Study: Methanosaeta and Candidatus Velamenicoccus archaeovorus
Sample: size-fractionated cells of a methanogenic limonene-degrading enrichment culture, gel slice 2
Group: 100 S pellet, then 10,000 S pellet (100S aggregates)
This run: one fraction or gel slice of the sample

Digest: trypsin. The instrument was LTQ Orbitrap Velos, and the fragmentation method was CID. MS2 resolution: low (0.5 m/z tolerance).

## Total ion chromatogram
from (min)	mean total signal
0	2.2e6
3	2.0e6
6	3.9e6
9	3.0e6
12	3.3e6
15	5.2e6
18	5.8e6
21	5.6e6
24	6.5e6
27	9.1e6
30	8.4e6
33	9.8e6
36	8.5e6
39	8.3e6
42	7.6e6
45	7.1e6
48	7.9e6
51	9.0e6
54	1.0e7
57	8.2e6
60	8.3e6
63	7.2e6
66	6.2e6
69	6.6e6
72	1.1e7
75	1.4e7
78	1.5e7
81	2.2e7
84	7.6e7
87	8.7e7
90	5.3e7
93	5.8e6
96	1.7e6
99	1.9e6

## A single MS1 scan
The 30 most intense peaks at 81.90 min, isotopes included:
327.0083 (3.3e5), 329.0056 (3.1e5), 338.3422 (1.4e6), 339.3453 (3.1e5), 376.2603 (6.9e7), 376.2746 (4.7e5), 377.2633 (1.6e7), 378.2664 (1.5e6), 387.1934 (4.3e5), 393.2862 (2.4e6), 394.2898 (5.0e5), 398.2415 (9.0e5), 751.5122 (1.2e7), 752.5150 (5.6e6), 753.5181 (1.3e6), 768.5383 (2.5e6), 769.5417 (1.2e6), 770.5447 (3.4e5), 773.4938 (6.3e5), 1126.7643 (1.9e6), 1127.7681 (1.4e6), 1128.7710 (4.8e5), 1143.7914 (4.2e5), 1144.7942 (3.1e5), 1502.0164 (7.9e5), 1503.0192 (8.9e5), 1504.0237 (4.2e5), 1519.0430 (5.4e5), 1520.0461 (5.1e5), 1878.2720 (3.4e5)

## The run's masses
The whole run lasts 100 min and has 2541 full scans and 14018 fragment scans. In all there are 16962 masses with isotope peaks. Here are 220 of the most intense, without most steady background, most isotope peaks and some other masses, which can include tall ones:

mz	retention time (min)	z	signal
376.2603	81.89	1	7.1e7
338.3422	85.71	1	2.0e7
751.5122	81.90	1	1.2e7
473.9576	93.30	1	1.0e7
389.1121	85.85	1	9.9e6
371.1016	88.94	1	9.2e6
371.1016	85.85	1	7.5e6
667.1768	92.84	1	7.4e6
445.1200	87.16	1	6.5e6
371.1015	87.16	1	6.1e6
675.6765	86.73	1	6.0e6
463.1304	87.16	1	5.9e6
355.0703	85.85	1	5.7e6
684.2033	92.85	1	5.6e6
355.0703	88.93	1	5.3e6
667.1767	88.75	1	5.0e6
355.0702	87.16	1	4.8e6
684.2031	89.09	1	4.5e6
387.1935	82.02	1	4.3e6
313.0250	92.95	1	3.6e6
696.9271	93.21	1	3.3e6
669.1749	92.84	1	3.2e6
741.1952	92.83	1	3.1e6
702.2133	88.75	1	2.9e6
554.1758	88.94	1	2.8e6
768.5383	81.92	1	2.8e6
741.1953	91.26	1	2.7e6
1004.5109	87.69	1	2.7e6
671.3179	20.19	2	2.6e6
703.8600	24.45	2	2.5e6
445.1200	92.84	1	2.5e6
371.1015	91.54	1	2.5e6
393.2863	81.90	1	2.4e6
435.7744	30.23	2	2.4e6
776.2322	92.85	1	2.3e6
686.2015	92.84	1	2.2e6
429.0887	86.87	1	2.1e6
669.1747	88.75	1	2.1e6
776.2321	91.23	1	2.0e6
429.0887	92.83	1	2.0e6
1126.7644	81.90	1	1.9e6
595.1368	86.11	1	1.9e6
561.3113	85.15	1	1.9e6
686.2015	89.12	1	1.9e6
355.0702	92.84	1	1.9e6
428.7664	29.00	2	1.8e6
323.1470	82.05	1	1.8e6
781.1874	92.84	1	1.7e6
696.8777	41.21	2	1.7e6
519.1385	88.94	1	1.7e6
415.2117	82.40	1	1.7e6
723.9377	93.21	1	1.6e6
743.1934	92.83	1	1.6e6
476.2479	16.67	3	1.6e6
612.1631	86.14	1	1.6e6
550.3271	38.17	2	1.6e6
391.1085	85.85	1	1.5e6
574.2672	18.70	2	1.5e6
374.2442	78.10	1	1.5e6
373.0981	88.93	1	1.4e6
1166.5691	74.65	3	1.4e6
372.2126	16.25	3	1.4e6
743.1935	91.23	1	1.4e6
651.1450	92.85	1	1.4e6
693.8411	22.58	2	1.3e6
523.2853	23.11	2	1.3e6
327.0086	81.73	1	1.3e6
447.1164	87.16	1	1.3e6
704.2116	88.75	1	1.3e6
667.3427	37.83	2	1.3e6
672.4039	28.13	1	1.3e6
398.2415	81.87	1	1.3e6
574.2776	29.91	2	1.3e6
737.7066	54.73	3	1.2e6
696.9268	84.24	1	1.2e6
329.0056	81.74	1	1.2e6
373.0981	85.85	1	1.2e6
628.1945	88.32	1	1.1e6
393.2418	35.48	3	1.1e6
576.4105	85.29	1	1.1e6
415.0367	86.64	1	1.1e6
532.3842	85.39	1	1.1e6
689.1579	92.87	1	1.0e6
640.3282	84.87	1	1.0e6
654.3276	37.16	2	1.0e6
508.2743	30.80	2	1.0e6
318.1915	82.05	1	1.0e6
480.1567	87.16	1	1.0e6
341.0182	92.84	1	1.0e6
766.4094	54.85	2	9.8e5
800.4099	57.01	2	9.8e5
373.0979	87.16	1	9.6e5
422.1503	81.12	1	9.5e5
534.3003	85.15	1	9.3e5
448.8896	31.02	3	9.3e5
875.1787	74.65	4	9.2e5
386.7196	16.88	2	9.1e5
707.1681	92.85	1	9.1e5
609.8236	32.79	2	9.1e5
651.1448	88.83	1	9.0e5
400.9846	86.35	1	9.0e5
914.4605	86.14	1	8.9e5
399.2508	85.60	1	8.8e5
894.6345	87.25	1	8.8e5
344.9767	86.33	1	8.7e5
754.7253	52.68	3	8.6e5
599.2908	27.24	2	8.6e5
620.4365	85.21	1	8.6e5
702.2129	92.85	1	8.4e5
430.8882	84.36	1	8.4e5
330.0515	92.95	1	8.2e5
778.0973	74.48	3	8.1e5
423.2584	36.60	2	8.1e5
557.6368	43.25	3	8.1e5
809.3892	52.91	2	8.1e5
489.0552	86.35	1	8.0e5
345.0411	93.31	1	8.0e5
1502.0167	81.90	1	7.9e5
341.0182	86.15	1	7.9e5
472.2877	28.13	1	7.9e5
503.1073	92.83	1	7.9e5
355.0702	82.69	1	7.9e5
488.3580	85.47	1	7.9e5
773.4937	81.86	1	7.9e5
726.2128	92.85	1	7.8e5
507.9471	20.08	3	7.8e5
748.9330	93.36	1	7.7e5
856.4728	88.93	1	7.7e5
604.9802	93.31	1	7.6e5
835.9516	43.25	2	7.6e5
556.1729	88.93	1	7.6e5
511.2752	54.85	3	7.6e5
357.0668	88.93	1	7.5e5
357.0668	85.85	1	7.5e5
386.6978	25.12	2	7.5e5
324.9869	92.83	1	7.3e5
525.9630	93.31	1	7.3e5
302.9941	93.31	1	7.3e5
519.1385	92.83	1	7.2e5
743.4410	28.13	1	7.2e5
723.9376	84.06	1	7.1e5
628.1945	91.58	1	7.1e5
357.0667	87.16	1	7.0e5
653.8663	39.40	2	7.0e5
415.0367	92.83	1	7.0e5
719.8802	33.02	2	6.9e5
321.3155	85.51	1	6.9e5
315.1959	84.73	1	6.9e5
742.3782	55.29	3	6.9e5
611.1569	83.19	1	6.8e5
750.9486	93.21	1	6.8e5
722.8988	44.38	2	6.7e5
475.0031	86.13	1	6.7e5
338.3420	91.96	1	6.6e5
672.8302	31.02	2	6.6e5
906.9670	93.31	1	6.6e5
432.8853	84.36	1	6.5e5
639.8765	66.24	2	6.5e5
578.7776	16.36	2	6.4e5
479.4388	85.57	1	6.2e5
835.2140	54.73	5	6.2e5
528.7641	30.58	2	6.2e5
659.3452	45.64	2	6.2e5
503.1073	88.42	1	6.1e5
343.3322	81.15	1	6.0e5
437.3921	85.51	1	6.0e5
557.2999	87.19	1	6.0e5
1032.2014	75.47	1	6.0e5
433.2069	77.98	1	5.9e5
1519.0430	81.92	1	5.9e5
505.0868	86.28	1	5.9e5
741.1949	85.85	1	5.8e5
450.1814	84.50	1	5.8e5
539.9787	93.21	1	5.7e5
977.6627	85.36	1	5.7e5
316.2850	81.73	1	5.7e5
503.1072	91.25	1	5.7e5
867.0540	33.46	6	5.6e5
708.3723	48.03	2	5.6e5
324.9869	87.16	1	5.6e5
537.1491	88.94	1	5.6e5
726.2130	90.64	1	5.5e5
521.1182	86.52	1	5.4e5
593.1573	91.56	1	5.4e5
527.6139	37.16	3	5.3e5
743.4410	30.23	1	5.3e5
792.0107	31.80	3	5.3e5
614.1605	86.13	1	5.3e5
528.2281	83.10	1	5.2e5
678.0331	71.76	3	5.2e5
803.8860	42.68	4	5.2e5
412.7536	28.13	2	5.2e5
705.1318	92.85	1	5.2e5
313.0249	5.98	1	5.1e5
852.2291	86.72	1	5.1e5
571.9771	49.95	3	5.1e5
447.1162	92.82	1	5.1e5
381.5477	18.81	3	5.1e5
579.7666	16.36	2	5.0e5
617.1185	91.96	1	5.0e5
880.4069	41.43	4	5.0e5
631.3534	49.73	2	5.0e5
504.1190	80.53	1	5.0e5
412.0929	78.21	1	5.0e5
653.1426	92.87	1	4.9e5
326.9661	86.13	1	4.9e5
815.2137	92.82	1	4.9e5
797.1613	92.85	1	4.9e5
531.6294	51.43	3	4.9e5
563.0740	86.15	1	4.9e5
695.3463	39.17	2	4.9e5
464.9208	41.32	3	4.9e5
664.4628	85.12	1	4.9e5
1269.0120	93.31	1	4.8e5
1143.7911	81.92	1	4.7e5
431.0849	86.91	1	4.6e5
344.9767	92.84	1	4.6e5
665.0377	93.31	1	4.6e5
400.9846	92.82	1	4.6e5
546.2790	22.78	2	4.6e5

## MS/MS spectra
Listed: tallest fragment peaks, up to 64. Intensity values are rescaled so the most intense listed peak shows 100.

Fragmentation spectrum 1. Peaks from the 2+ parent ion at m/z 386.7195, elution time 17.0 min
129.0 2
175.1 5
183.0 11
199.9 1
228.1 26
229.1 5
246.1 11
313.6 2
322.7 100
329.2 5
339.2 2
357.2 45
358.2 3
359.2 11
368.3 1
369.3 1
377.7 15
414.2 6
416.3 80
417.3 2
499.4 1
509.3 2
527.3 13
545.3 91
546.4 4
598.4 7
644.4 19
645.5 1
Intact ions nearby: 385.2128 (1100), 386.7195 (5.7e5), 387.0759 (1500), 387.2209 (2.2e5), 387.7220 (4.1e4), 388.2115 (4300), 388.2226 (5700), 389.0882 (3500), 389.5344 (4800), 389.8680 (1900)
Ion assignments: 322.7 is y6++, 545.3 is y5, 416.3 is y4, 357.2 is b4, 228.1 is b3, 644.4 is y6, 377.7 is precursor-H2O++, 527.3 is b6, 246.1 is y2, 359.2 is y3, 598.4 is b7, 414.2 is b5, 329.2 is a4, 175.1 is y1, 546.4 is y5 iso1, 129.0 is b2, 339.2 is b4-H2O, 417.3 is y4 iso1, 645.5 is y6 iso1
Best match: GAVEGIAR, near certain

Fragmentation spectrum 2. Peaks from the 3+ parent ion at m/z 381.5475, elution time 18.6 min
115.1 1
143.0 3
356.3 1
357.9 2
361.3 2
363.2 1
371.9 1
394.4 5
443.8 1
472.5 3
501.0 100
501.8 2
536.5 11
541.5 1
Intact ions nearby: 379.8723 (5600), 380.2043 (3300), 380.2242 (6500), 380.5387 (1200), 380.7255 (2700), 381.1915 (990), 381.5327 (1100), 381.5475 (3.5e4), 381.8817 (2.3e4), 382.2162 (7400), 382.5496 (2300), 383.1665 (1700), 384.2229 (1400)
Ion assignments: 501.0 is y9++, 536.5 is y10++, 394.4 is y6++, 143.0 is b2, 472.5 is y8++, 356.3 is b5
Best match: AAGGVVEEVRR, near certain

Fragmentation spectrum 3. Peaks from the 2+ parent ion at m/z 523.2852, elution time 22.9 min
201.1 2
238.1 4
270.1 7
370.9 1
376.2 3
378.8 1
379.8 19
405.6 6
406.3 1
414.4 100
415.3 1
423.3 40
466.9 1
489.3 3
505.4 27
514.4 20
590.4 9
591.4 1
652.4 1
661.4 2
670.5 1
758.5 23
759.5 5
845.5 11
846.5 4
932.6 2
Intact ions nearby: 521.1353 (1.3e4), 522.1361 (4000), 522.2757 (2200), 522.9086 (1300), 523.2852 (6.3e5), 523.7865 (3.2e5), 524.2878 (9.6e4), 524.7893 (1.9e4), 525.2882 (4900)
Ion assignments: 414.4 is y8-H2O++, 423.3 is y8++, 758.5 is y7, 514.4 is precursor-H2O++, 379.8 is y7++, 845.5 is y8, 590.4 is y5, 270.1 is b3-H2O, 759.5 is y7 iso1, 846.5 is y8 iso1, 376.2 is y3, 489.3 is y4, 932.6 is y9, 661.4 is y6, 201.1 is b2, 591.4 is y5 iso1, 670.5 is b7, 652.4 is b7-H2O
Best match: LSSPATLNSR, near certain

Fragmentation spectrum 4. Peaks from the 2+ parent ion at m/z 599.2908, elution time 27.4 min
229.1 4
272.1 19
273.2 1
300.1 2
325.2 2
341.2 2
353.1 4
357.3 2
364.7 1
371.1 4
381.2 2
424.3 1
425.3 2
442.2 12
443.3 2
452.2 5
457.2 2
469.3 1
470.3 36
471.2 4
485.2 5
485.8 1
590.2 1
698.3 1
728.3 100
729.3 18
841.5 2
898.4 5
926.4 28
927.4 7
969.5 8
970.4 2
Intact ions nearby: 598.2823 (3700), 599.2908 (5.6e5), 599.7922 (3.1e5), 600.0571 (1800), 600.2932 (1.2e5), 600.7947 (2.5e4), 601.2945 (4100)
Ion assignments: 728.3 is y6, 470.3 is b5, 926.4 is b9, 272.1 is y2 or a3, 729.3 is y6 iso1, 442.2 is a5, 969.5 is y9, 927.4 is b9 iso1, 452.2 is b5-H2O, 471.2 is b5 iso1, 229.1 is b2, 300.1 is b3, 357.3 is b4, 970.4 is y9 iso1
Best match: VEAGIPEDDPR, near certain

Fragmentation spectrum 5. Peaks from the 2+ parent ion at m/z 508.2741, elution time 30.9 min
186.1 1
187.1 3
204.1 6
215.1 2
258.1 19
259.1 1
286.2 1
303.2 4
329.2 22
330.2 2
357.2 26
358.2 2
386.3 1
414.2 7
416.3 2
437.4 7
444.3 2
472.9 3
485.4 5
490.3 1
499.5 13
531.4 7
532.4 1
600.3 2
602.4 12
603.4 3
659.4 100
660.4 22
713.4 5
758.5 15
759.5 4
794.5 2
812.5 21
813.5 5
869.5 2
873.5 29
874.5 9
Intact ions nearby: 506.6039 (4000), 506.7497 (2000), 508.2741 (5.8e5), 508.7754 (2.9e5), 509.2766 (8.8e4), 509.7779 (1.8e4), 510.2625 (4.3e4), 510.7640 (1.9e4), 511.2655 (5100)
Ion assignments: 659.4 is y7, 873.5 is y9, 357.2 is b4, 329.2 is a4, 660.4 is y7 iso1, 812.5 is b9, 258.1 is b3, 758.5 is y8, 499.5 is precursor-H2O++, 602.4 is y6, 874.5 is y9 iso1, 414.2 is b5, 531.4 is y5, 437.4 is y9++, 204.1 is y2, 485.4 is b6, 813.5 is b9 iso1, 713.4 is b8, 303.2 is y3, 759.5 is y8 iso1, 603.4 is y6 iso1, 472.9 is y10++, 187.1 is y2-NH3, 600.3 is b7, 869.5 is b10, 416.3 is y4, 358.2 is b4 iso1, 794.5 is b9-H2O, 532.4 is y5 iso1
Best match: AADVGADLVGK, near certain

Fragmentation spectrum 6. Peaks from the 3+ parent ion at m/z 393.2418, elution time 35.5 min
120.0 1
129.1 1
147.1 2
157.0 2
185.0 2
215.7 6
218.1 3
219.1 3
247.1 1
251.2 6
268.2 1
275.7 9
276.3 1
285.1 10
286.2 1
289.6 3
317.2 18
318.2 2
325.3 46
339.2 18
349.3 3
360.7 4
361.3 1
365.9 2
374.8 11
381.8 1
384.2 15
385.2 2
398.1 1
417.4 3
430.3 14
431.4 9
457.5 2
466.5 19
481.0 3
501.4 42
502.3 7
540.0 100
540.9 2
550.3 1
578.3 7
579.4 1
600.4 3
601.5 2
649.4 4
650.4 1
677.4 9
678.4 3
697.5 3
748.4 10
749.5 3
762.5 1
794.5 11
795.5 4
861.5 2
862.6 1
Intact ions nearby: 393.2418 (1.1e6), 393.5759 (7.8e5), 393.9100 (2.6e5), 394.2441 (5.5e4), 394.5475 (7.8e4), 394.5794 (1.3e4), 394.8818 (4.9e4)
Ion assignments: 540.0 is y10++, 501.4 is y5, 466.5 is y9++, 317.2 is y3, 339.2 is b6++, 384.2 is b3, 430.3 is y4, 374.8 is b7++, 794.5 is y8, 748.4 is b7, 677.4 is b6, 502.3 is y5 iso1, 578.3 is b5, 251.2 is y5++, 215.7 is y4++, 795.5 is y8 iso1, 349.3 is y7++, 219.1 is a2, 289.6 is b5++, 218.1 is y2, 749.5 is b7 iso1, 600.4 is y6, 697.5 is y7, 678.4 is b6 iso1, 481.0 is b9++, 385.2 is b3 iso1, 861.5 is b8, 579.4 is b5 iso1, 862.6 is b8 iso1
Best match: VFHPPVAIVAK, near certain

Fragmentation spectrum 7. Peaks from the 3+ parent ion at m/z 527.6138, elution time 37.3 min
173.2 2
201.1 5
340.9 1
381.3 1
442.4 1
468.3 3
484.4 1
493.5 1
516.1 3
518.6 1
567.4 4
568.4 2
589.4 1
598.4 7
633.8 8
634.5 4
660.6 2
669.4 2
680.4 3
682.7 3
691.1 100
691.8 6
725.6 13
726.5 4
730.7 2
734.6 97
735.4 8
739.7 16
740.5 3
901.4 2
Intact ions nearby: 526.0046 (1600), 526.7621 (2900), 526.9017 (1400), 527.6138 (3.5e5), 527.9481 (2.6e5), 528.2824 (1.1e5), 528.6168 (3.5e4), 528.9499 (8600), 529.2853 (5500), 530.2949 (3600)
Ion assignments: 691.1 is y13++, 734.6 is y14++, 725.6 is y14-H2O++, 633.8 is y12++, 598.4 is y11++, 201.1 is b2, 567.4 is y5, 468.3 is y4, 680.4 is y6, 669.4 is b13++, 901.4 is b9, 568.4 is y5 iso1
Best match: ISNAEVESALVSHPK, near certain

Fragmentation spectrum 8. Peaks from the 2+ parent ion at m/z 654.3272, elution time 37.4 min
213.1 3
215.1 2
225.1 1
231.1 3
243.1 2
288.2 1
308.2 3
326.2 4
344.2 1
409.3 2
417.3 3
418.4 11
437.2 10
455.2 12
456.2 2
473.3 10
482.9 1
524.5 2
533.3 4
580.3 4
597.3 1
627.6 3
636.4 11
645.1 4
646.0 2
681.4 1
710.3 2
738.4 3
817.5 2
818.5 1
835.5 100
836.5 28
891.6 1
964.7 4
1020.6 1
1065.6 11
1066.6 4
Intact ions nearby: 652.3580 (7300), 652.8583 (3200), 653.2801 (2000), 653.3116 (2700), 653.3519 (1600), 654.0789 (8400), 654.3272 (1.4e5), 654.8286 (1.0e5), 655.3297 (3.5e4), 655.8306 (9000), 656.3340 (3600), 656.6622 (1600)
Ion assignments: 835.5 is y7, 836.5 is y7 iso1, 455.2 is b4-H2O, 1065.6 is y9, 418.4 is y7++, 473.3 is b4, 1066.6 is y9 iso1, 964.7 is y8, 326.2 is b3-H2O, 533.3 is y9++, 580.3 is y4, 417.3 is y3, 738.4 is y6, 409.3 is y7-H2O++, 710.3 is b7-H2O, 524.5 is y9-H2O++, 456.2 is b4-H2O iso1, 344.2 is b3, 1020.6 is b9
Best match: EITEPGTYEIR, near certain

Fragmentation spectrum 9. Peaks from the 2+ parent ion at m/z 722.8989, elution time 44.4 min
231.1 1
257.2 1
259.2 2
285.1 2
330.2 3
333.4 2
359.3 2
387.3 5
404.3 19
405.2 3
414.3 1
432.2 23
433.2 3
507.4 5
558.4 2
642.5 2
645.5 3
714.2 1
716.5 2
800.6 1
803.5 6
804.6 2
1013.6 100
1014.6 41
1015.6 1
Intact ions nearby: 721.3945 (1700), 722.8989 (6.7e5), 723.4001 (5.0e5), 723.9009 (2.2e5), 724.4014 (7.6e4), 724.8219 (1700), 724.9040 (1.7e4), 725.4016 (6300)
Ion assignments: 1013.6 is y10, 1014.6 is y10 iso1, 432.2 is b5, 404.3 is a5, 803.5 is y8, 387.3 is y3, 507.4 is y10++, 433.2 is b5 iso1, 645.5 is y6, 333.4 is b4, 642.5 is b7, 558.4 is y5, 804.6 is y8 iso1, 414.3 is b5-H2O, 800.6 is b9
Best match: FGAGVPISASGNIVR, near certain

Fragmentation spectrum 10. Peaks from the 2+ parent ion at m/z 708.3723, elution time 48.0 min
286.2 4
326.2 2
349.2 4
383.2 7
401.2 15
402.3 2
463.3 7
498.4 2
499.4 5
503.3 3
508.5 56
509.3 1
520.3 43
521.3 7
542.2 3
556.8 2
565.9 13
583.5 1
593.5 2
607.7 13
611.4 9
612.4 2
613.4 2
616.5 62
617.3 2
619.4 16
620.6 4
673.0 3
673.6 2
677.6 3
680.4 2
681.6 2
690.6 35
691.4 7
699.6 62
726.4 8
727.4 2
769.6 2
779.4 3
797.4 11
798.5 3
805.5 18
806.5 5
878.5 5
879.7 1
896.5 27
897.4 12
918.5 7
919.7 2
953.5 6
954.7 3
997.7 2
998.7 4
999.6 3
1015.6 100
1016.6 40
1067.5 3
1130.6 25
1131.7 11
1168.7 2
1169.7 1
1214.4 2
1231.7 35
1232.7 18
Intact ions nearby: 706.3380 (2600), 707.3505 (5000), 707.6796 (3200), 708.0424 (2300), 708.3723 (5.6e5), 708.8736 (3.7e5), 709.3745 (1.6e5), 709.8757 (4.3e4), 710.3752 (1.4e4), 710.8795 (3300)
Ion assignments: 1015.6 is y10, 616.5 is y12++, 699.6 is precursor-H2O++, 508.5 is y10++, 520.3 is y5, 1016.6 is y10 iso1, 1231.7 is y12, 690.6 is y7, 896.5 is b9, 1130.6 is y11, 805.5 is y8, 1232.7 is y12 iso1, 619.4 is y6, 401.2 is b4, 565.9 is y11++, 897.4 is b9 iso1, 1131.7 is y11 iso1, 797.4 is b8, 611.4 is b6, 726.4 is b7, 463.3 is y4, 691.4 is y7 iso1, 521.3 is y5 iso1, 918.5 is y9, 383.2 is b4-H2O, 953.5 is b10, 806.5 is y8 iso1, 878.5 is b9-H2O, 286.2 is b3, 620.6 is y6 iso1, 349.2 is y3, 798.5 is b8 iso1, 1067.5 is b11, 779.4 is b8-H2O, 503.3 is y5-NH3, 673.0 is y13++, 498.4 is b5, 1168.7 is b12, 997.7 is y10-H2O, 402.3 is b4 iso1, 612.4 is b6 iso1, 919.7 is y9 iso1, 727.4 is b7 iso1, 593.5 is b6-H2O, 879.7 is b9-H2O iso1, 1169.7 is b12 iso1
Best match: AITDPLDAVGNTTK, near certain

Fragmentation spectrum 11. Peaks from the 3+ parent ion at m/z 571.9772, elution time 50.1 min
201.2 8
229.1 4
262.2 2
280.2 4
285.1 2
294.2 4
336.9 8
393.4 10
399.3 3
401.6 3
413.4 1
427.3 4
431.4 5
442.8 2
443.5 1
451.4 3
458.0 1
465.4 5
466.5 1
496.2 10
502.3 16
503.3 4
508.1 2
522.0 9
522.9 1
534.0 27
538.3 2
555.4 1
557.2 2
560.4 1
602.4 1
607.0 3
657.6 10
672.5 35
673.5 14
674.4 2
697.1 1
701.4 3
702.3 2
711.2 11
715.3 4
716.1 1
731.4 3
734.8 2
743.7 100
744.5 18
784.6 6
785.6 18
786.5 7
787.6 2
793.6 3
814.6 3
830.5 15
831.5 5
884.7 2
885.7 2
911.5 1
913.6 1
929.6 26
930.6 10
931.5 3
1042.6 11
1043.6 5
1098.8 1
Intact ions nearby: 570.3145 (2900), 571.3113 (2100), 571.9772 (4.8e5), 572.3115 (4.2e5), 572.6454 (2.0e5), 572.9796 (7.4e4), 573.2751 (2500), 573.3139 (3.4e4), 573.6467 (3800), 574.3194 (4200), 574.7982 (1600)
Ion assignments: 743.7 is y14++, 672.5 is y6, 534.0 is y15+++, 929.6 is b9, 785.6 is y7, 502.3 is y4, 830.5 is b8, 673.5 is y6 iso1, 1042.6 is b10, 711.2 is b14++, 657.6 is y12++, 930.6 is b9 iso1, 496.2 is y14+++, 393.4 is y7++, 522.0 is b10++, 336.9 is y6++, 786.5 is y7 iso1, 784.6 is b15++, 831.5 is b8 iso1, 1043.6 is b10 iso1, 465.4 is b9++, 431.4 is y3, 294.2 is y2, 503.3 is y4 iso1, 229.1 is b2, 607.0 is b12++, 731.4 is b7, 884.7 is y8, 885.7 is y8 iso1
Best match: DIGDSKDVVIVAAHFK, near certain

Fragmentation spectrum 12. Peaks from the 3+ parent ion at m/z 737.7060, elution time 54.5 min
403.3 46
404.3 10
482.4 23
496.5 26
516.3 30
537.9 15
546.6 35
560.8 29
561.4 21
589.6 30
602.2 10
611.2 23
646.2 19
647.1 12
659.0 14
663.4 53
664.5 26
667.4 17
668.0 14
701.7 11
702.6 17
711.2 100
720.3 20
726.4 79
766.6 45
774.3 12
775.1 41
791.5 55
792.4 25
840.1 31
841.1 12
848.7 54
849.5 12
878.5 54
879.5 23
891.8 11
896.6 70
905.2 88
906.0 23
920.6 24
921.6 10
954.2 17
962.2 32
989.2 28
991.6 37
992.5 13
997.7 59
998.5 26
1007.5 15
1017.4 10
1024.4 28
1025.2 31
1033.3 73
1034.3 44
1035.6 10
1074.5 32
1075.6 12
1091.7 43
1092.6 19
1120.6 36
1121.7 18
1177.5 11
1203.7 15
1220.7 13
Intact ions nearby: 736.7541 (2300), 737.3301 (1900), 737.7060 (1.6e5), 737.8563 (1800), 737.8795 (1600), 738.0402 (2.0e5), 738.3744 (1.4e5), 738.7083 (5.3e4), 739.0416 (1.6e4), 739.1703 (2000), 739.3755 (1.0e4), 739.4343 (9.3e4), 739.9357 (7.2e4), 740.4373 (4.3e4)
Ion assignments: 711.2 is b13++, 905.2 is b16++, 1033.3 is b19++, 997.7 is b18++, 791.5 is y7, 878.5 is b8, 848.7 is b15++, 663.4 is y6, 403.3 is y4, 1091.7 is y10, 775.1 is b14++, 991.6 is b9, 1120.6 is b10, 546.6 is y10++, 962.2 is b17++, 589.6 is b11++, 516.3 is y5, 560.8 is b10++, 496.5 is b9++, 792.4 is y7 iso1, 920.6 is y8, 611.2 is y11++, 879.5 is b8 iso1, 1092.6 is y10 iso1, 1121.7 is b10 iso1, 667.4 is y12++, 1220.7 is y11, 992.5 is b9 iso1, 1177.5 is b11, 404.3 is y4 iso1, 921.6 is y8 iso1
Best match: LGEHNIDVLEGNEQFINAAK, near certain

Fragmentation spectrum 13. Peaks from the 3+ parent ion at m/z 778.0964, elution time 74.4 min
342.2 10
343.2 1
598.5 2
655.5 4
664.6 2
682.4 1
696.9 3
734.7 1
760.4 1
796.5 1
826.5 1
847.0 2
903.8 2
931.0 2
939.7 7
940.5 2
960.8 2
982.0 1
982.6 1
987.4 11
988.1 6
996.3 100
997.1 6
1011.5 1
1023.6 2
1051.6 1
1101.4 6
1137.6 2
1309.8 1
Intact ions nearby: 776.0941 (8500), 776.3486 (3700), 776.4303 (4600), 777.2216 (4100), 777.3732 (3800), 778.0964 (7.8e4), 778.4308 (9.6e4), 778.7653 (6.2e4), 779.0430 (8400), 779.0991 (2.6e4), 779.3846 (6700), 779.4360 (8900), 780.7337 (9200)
Ion assignments: 996.3 is b21++, 987.4 is b21-H2O++ or b21-NH3++, 342.2 is y3, 939.7 is b20++, 1101.4 is b23++, 655.5 is b14++, 1023.6 is y10, 598.5 is b13++
Best match: ALGKPTGDLSALANPDAVDAIPLI, very likely

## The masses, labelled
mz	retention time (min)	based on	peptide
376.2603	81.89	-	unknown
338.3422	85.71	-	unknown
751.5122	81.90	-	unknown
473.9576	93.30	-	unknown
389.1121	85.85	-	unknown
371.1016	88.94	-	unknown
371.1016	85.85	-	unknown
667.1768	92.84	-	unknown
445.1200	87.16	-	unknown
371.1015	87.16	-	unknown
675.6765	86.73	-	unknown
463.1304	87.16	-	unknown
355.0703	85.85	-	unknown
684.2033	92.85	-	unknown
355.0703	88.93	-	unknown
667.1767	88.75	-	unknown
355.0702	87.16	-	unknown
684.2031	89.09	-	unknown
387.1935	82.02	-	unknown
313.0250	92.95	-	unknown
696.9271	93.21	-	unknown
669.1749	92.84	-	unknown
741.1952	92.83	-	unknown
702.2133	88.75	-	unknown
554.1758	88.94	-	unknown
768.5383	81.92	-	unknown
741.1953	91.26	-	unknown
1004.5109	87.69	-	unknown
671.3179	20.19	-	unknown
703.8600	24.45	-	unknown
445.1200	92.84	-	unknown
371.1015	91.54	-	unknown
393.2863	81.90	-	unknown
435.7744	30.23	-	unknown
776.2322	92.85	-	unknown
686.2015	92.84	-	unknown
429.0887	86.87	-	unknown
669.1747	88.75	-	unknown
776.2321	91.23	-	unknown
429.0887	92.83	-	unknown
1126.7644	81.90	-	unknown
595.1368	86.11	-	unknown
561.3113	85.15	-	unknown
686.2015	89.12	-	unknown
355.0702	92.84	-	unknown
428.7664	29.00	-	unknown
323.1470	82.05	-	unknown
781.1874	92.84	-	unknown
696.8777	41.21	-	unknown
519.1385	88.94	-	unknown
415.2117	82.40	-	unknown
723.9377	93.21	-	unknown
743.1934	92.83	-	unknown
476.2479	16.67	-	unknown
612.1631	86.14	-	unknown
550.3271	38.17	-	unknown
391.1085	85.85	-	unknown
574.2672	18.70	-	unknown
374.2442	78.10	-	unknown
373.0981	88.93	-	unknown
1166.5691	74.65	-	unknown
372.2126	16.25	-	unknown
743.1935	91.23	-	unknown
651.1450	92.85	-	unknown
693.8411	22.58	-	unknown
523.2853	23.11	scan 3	LSSPATLNSR
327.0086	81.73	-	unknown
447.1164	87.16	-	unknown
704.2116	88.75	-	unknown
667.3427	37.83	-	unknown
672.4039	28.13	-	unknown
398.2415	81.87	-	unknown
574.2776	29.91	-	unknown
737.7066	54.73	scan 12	LGEHNIDVLEGNEQFINAAK
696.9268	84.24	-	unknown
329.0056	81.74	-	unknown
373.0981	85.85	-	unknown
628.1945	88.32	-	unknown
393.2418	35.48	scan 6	VFHPPVAIVAK
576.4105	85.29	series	likely a PEG-type polymer or detergent, in a series with steps of C2H4O
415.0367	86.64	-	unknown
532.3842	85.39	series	likely a PEG-type polymer or detergent, in a series with steps of C2H4O
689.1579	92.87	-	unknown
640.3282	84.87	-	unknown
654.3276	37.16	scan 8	EITEPGTYEIR
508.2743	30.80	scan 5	AADVGADLVGK
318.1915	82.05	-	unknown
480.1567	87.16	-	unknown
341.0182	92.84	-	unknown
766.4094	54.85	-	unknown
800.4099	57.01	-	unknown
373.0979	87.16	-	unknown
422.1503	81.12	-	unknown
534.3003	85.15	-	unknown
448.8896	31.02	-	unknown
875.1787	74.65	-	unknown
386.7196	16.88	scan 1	GAVEGIAR
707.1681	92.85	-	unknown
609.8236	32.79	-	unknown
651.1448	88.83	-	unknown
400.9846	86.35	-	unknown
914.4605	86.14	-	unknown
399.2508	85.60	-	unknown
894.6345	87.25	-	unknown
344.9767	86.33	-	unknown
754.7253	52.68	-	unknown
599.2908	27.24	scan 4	VEAGIPEDDPR
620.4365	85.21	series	likely a PEG-type polymer or detergent, in a series with steps of C2H4O
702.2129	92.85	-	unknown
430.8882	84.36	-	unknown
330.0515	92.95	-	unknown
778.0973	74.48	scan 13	ALGKPTGDLSALANPDAVDAIPLI
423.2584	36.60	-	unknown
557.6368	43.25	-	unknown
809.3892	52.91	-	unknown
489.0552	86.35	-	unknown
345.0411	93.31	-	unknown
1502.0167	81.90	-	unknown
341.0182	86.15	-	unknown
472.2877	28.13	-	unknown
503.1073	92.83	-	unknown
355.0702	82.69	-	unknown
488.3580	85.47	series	likely a PEG-type polymer or detergent, in a series with steps of C2H4O
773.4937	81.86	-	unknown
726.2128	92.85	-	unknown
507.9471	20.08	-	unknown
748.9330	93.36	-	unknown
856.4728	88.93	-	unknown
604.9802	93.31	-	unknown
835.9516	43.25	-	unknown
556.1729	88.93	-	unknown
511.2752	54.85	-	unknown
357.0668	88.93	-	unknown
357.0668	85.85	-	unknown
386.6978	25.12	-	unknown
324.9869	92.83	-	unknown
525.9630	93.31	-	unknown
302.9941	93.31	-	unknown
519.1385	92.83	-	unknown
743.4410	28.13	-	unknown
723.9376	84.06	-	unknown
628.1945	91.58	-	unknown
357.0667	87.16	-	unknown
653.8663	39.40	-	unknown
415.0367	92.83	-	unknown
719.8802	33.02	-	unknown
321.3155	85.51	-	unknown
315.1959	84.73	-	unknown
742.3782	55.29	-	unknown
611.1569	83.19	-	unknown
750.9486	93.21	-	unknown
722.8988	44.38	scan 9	FGAGVPISASGNIVR
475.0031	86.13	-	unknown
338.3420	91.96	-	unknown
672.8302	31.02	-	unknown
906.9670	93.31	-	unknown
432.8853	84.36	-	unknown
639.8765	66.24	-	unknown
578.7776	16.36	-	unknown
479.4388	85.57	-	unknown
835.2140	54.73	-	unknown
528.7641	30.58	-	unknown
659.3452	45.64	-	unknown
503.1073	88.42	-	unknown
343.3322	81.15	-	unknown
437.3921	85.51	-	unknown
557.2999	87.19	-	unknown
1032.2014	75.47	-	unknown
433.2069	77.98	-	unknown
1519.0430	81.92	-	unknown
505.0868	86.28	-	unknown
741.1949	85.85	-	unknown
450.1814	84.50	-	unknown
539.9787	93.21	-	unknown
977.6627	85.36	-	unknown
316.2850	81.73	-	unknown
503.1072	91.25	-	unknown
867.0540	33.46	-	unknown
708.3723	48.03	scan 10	AITDPLDAVGNTTK
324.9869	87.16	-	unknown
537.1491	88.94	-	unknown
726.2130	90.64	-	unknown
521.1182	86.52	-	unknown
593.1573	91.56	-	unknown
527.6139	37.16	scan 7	ISNAEVESALVSHPK
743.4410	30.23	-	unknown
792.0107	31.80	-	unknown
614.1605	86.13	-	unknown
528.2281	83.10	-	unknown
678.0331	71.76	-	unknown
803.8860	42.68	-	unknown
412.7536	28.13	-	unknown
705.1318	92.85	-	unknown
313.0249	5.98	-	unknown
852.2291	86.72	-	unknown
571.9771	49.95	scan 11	DIGDSKDVVIVAAHFK
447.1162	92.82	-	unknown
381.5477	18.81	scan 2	AAGGVVEEVRR
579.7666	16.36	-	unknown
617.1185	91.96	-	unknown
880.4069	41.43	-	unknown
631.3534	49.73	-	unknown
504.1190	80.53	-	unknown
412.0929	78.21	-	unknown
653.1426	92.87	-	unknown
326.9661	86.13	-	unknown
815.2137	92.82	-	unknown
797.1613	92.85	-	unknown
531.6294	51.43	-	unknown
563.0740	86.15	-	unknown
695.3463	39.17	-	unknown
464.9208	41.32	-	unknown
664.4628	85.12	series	likely a PEG-type polymer or detergent, in a series with steps of C2H4O
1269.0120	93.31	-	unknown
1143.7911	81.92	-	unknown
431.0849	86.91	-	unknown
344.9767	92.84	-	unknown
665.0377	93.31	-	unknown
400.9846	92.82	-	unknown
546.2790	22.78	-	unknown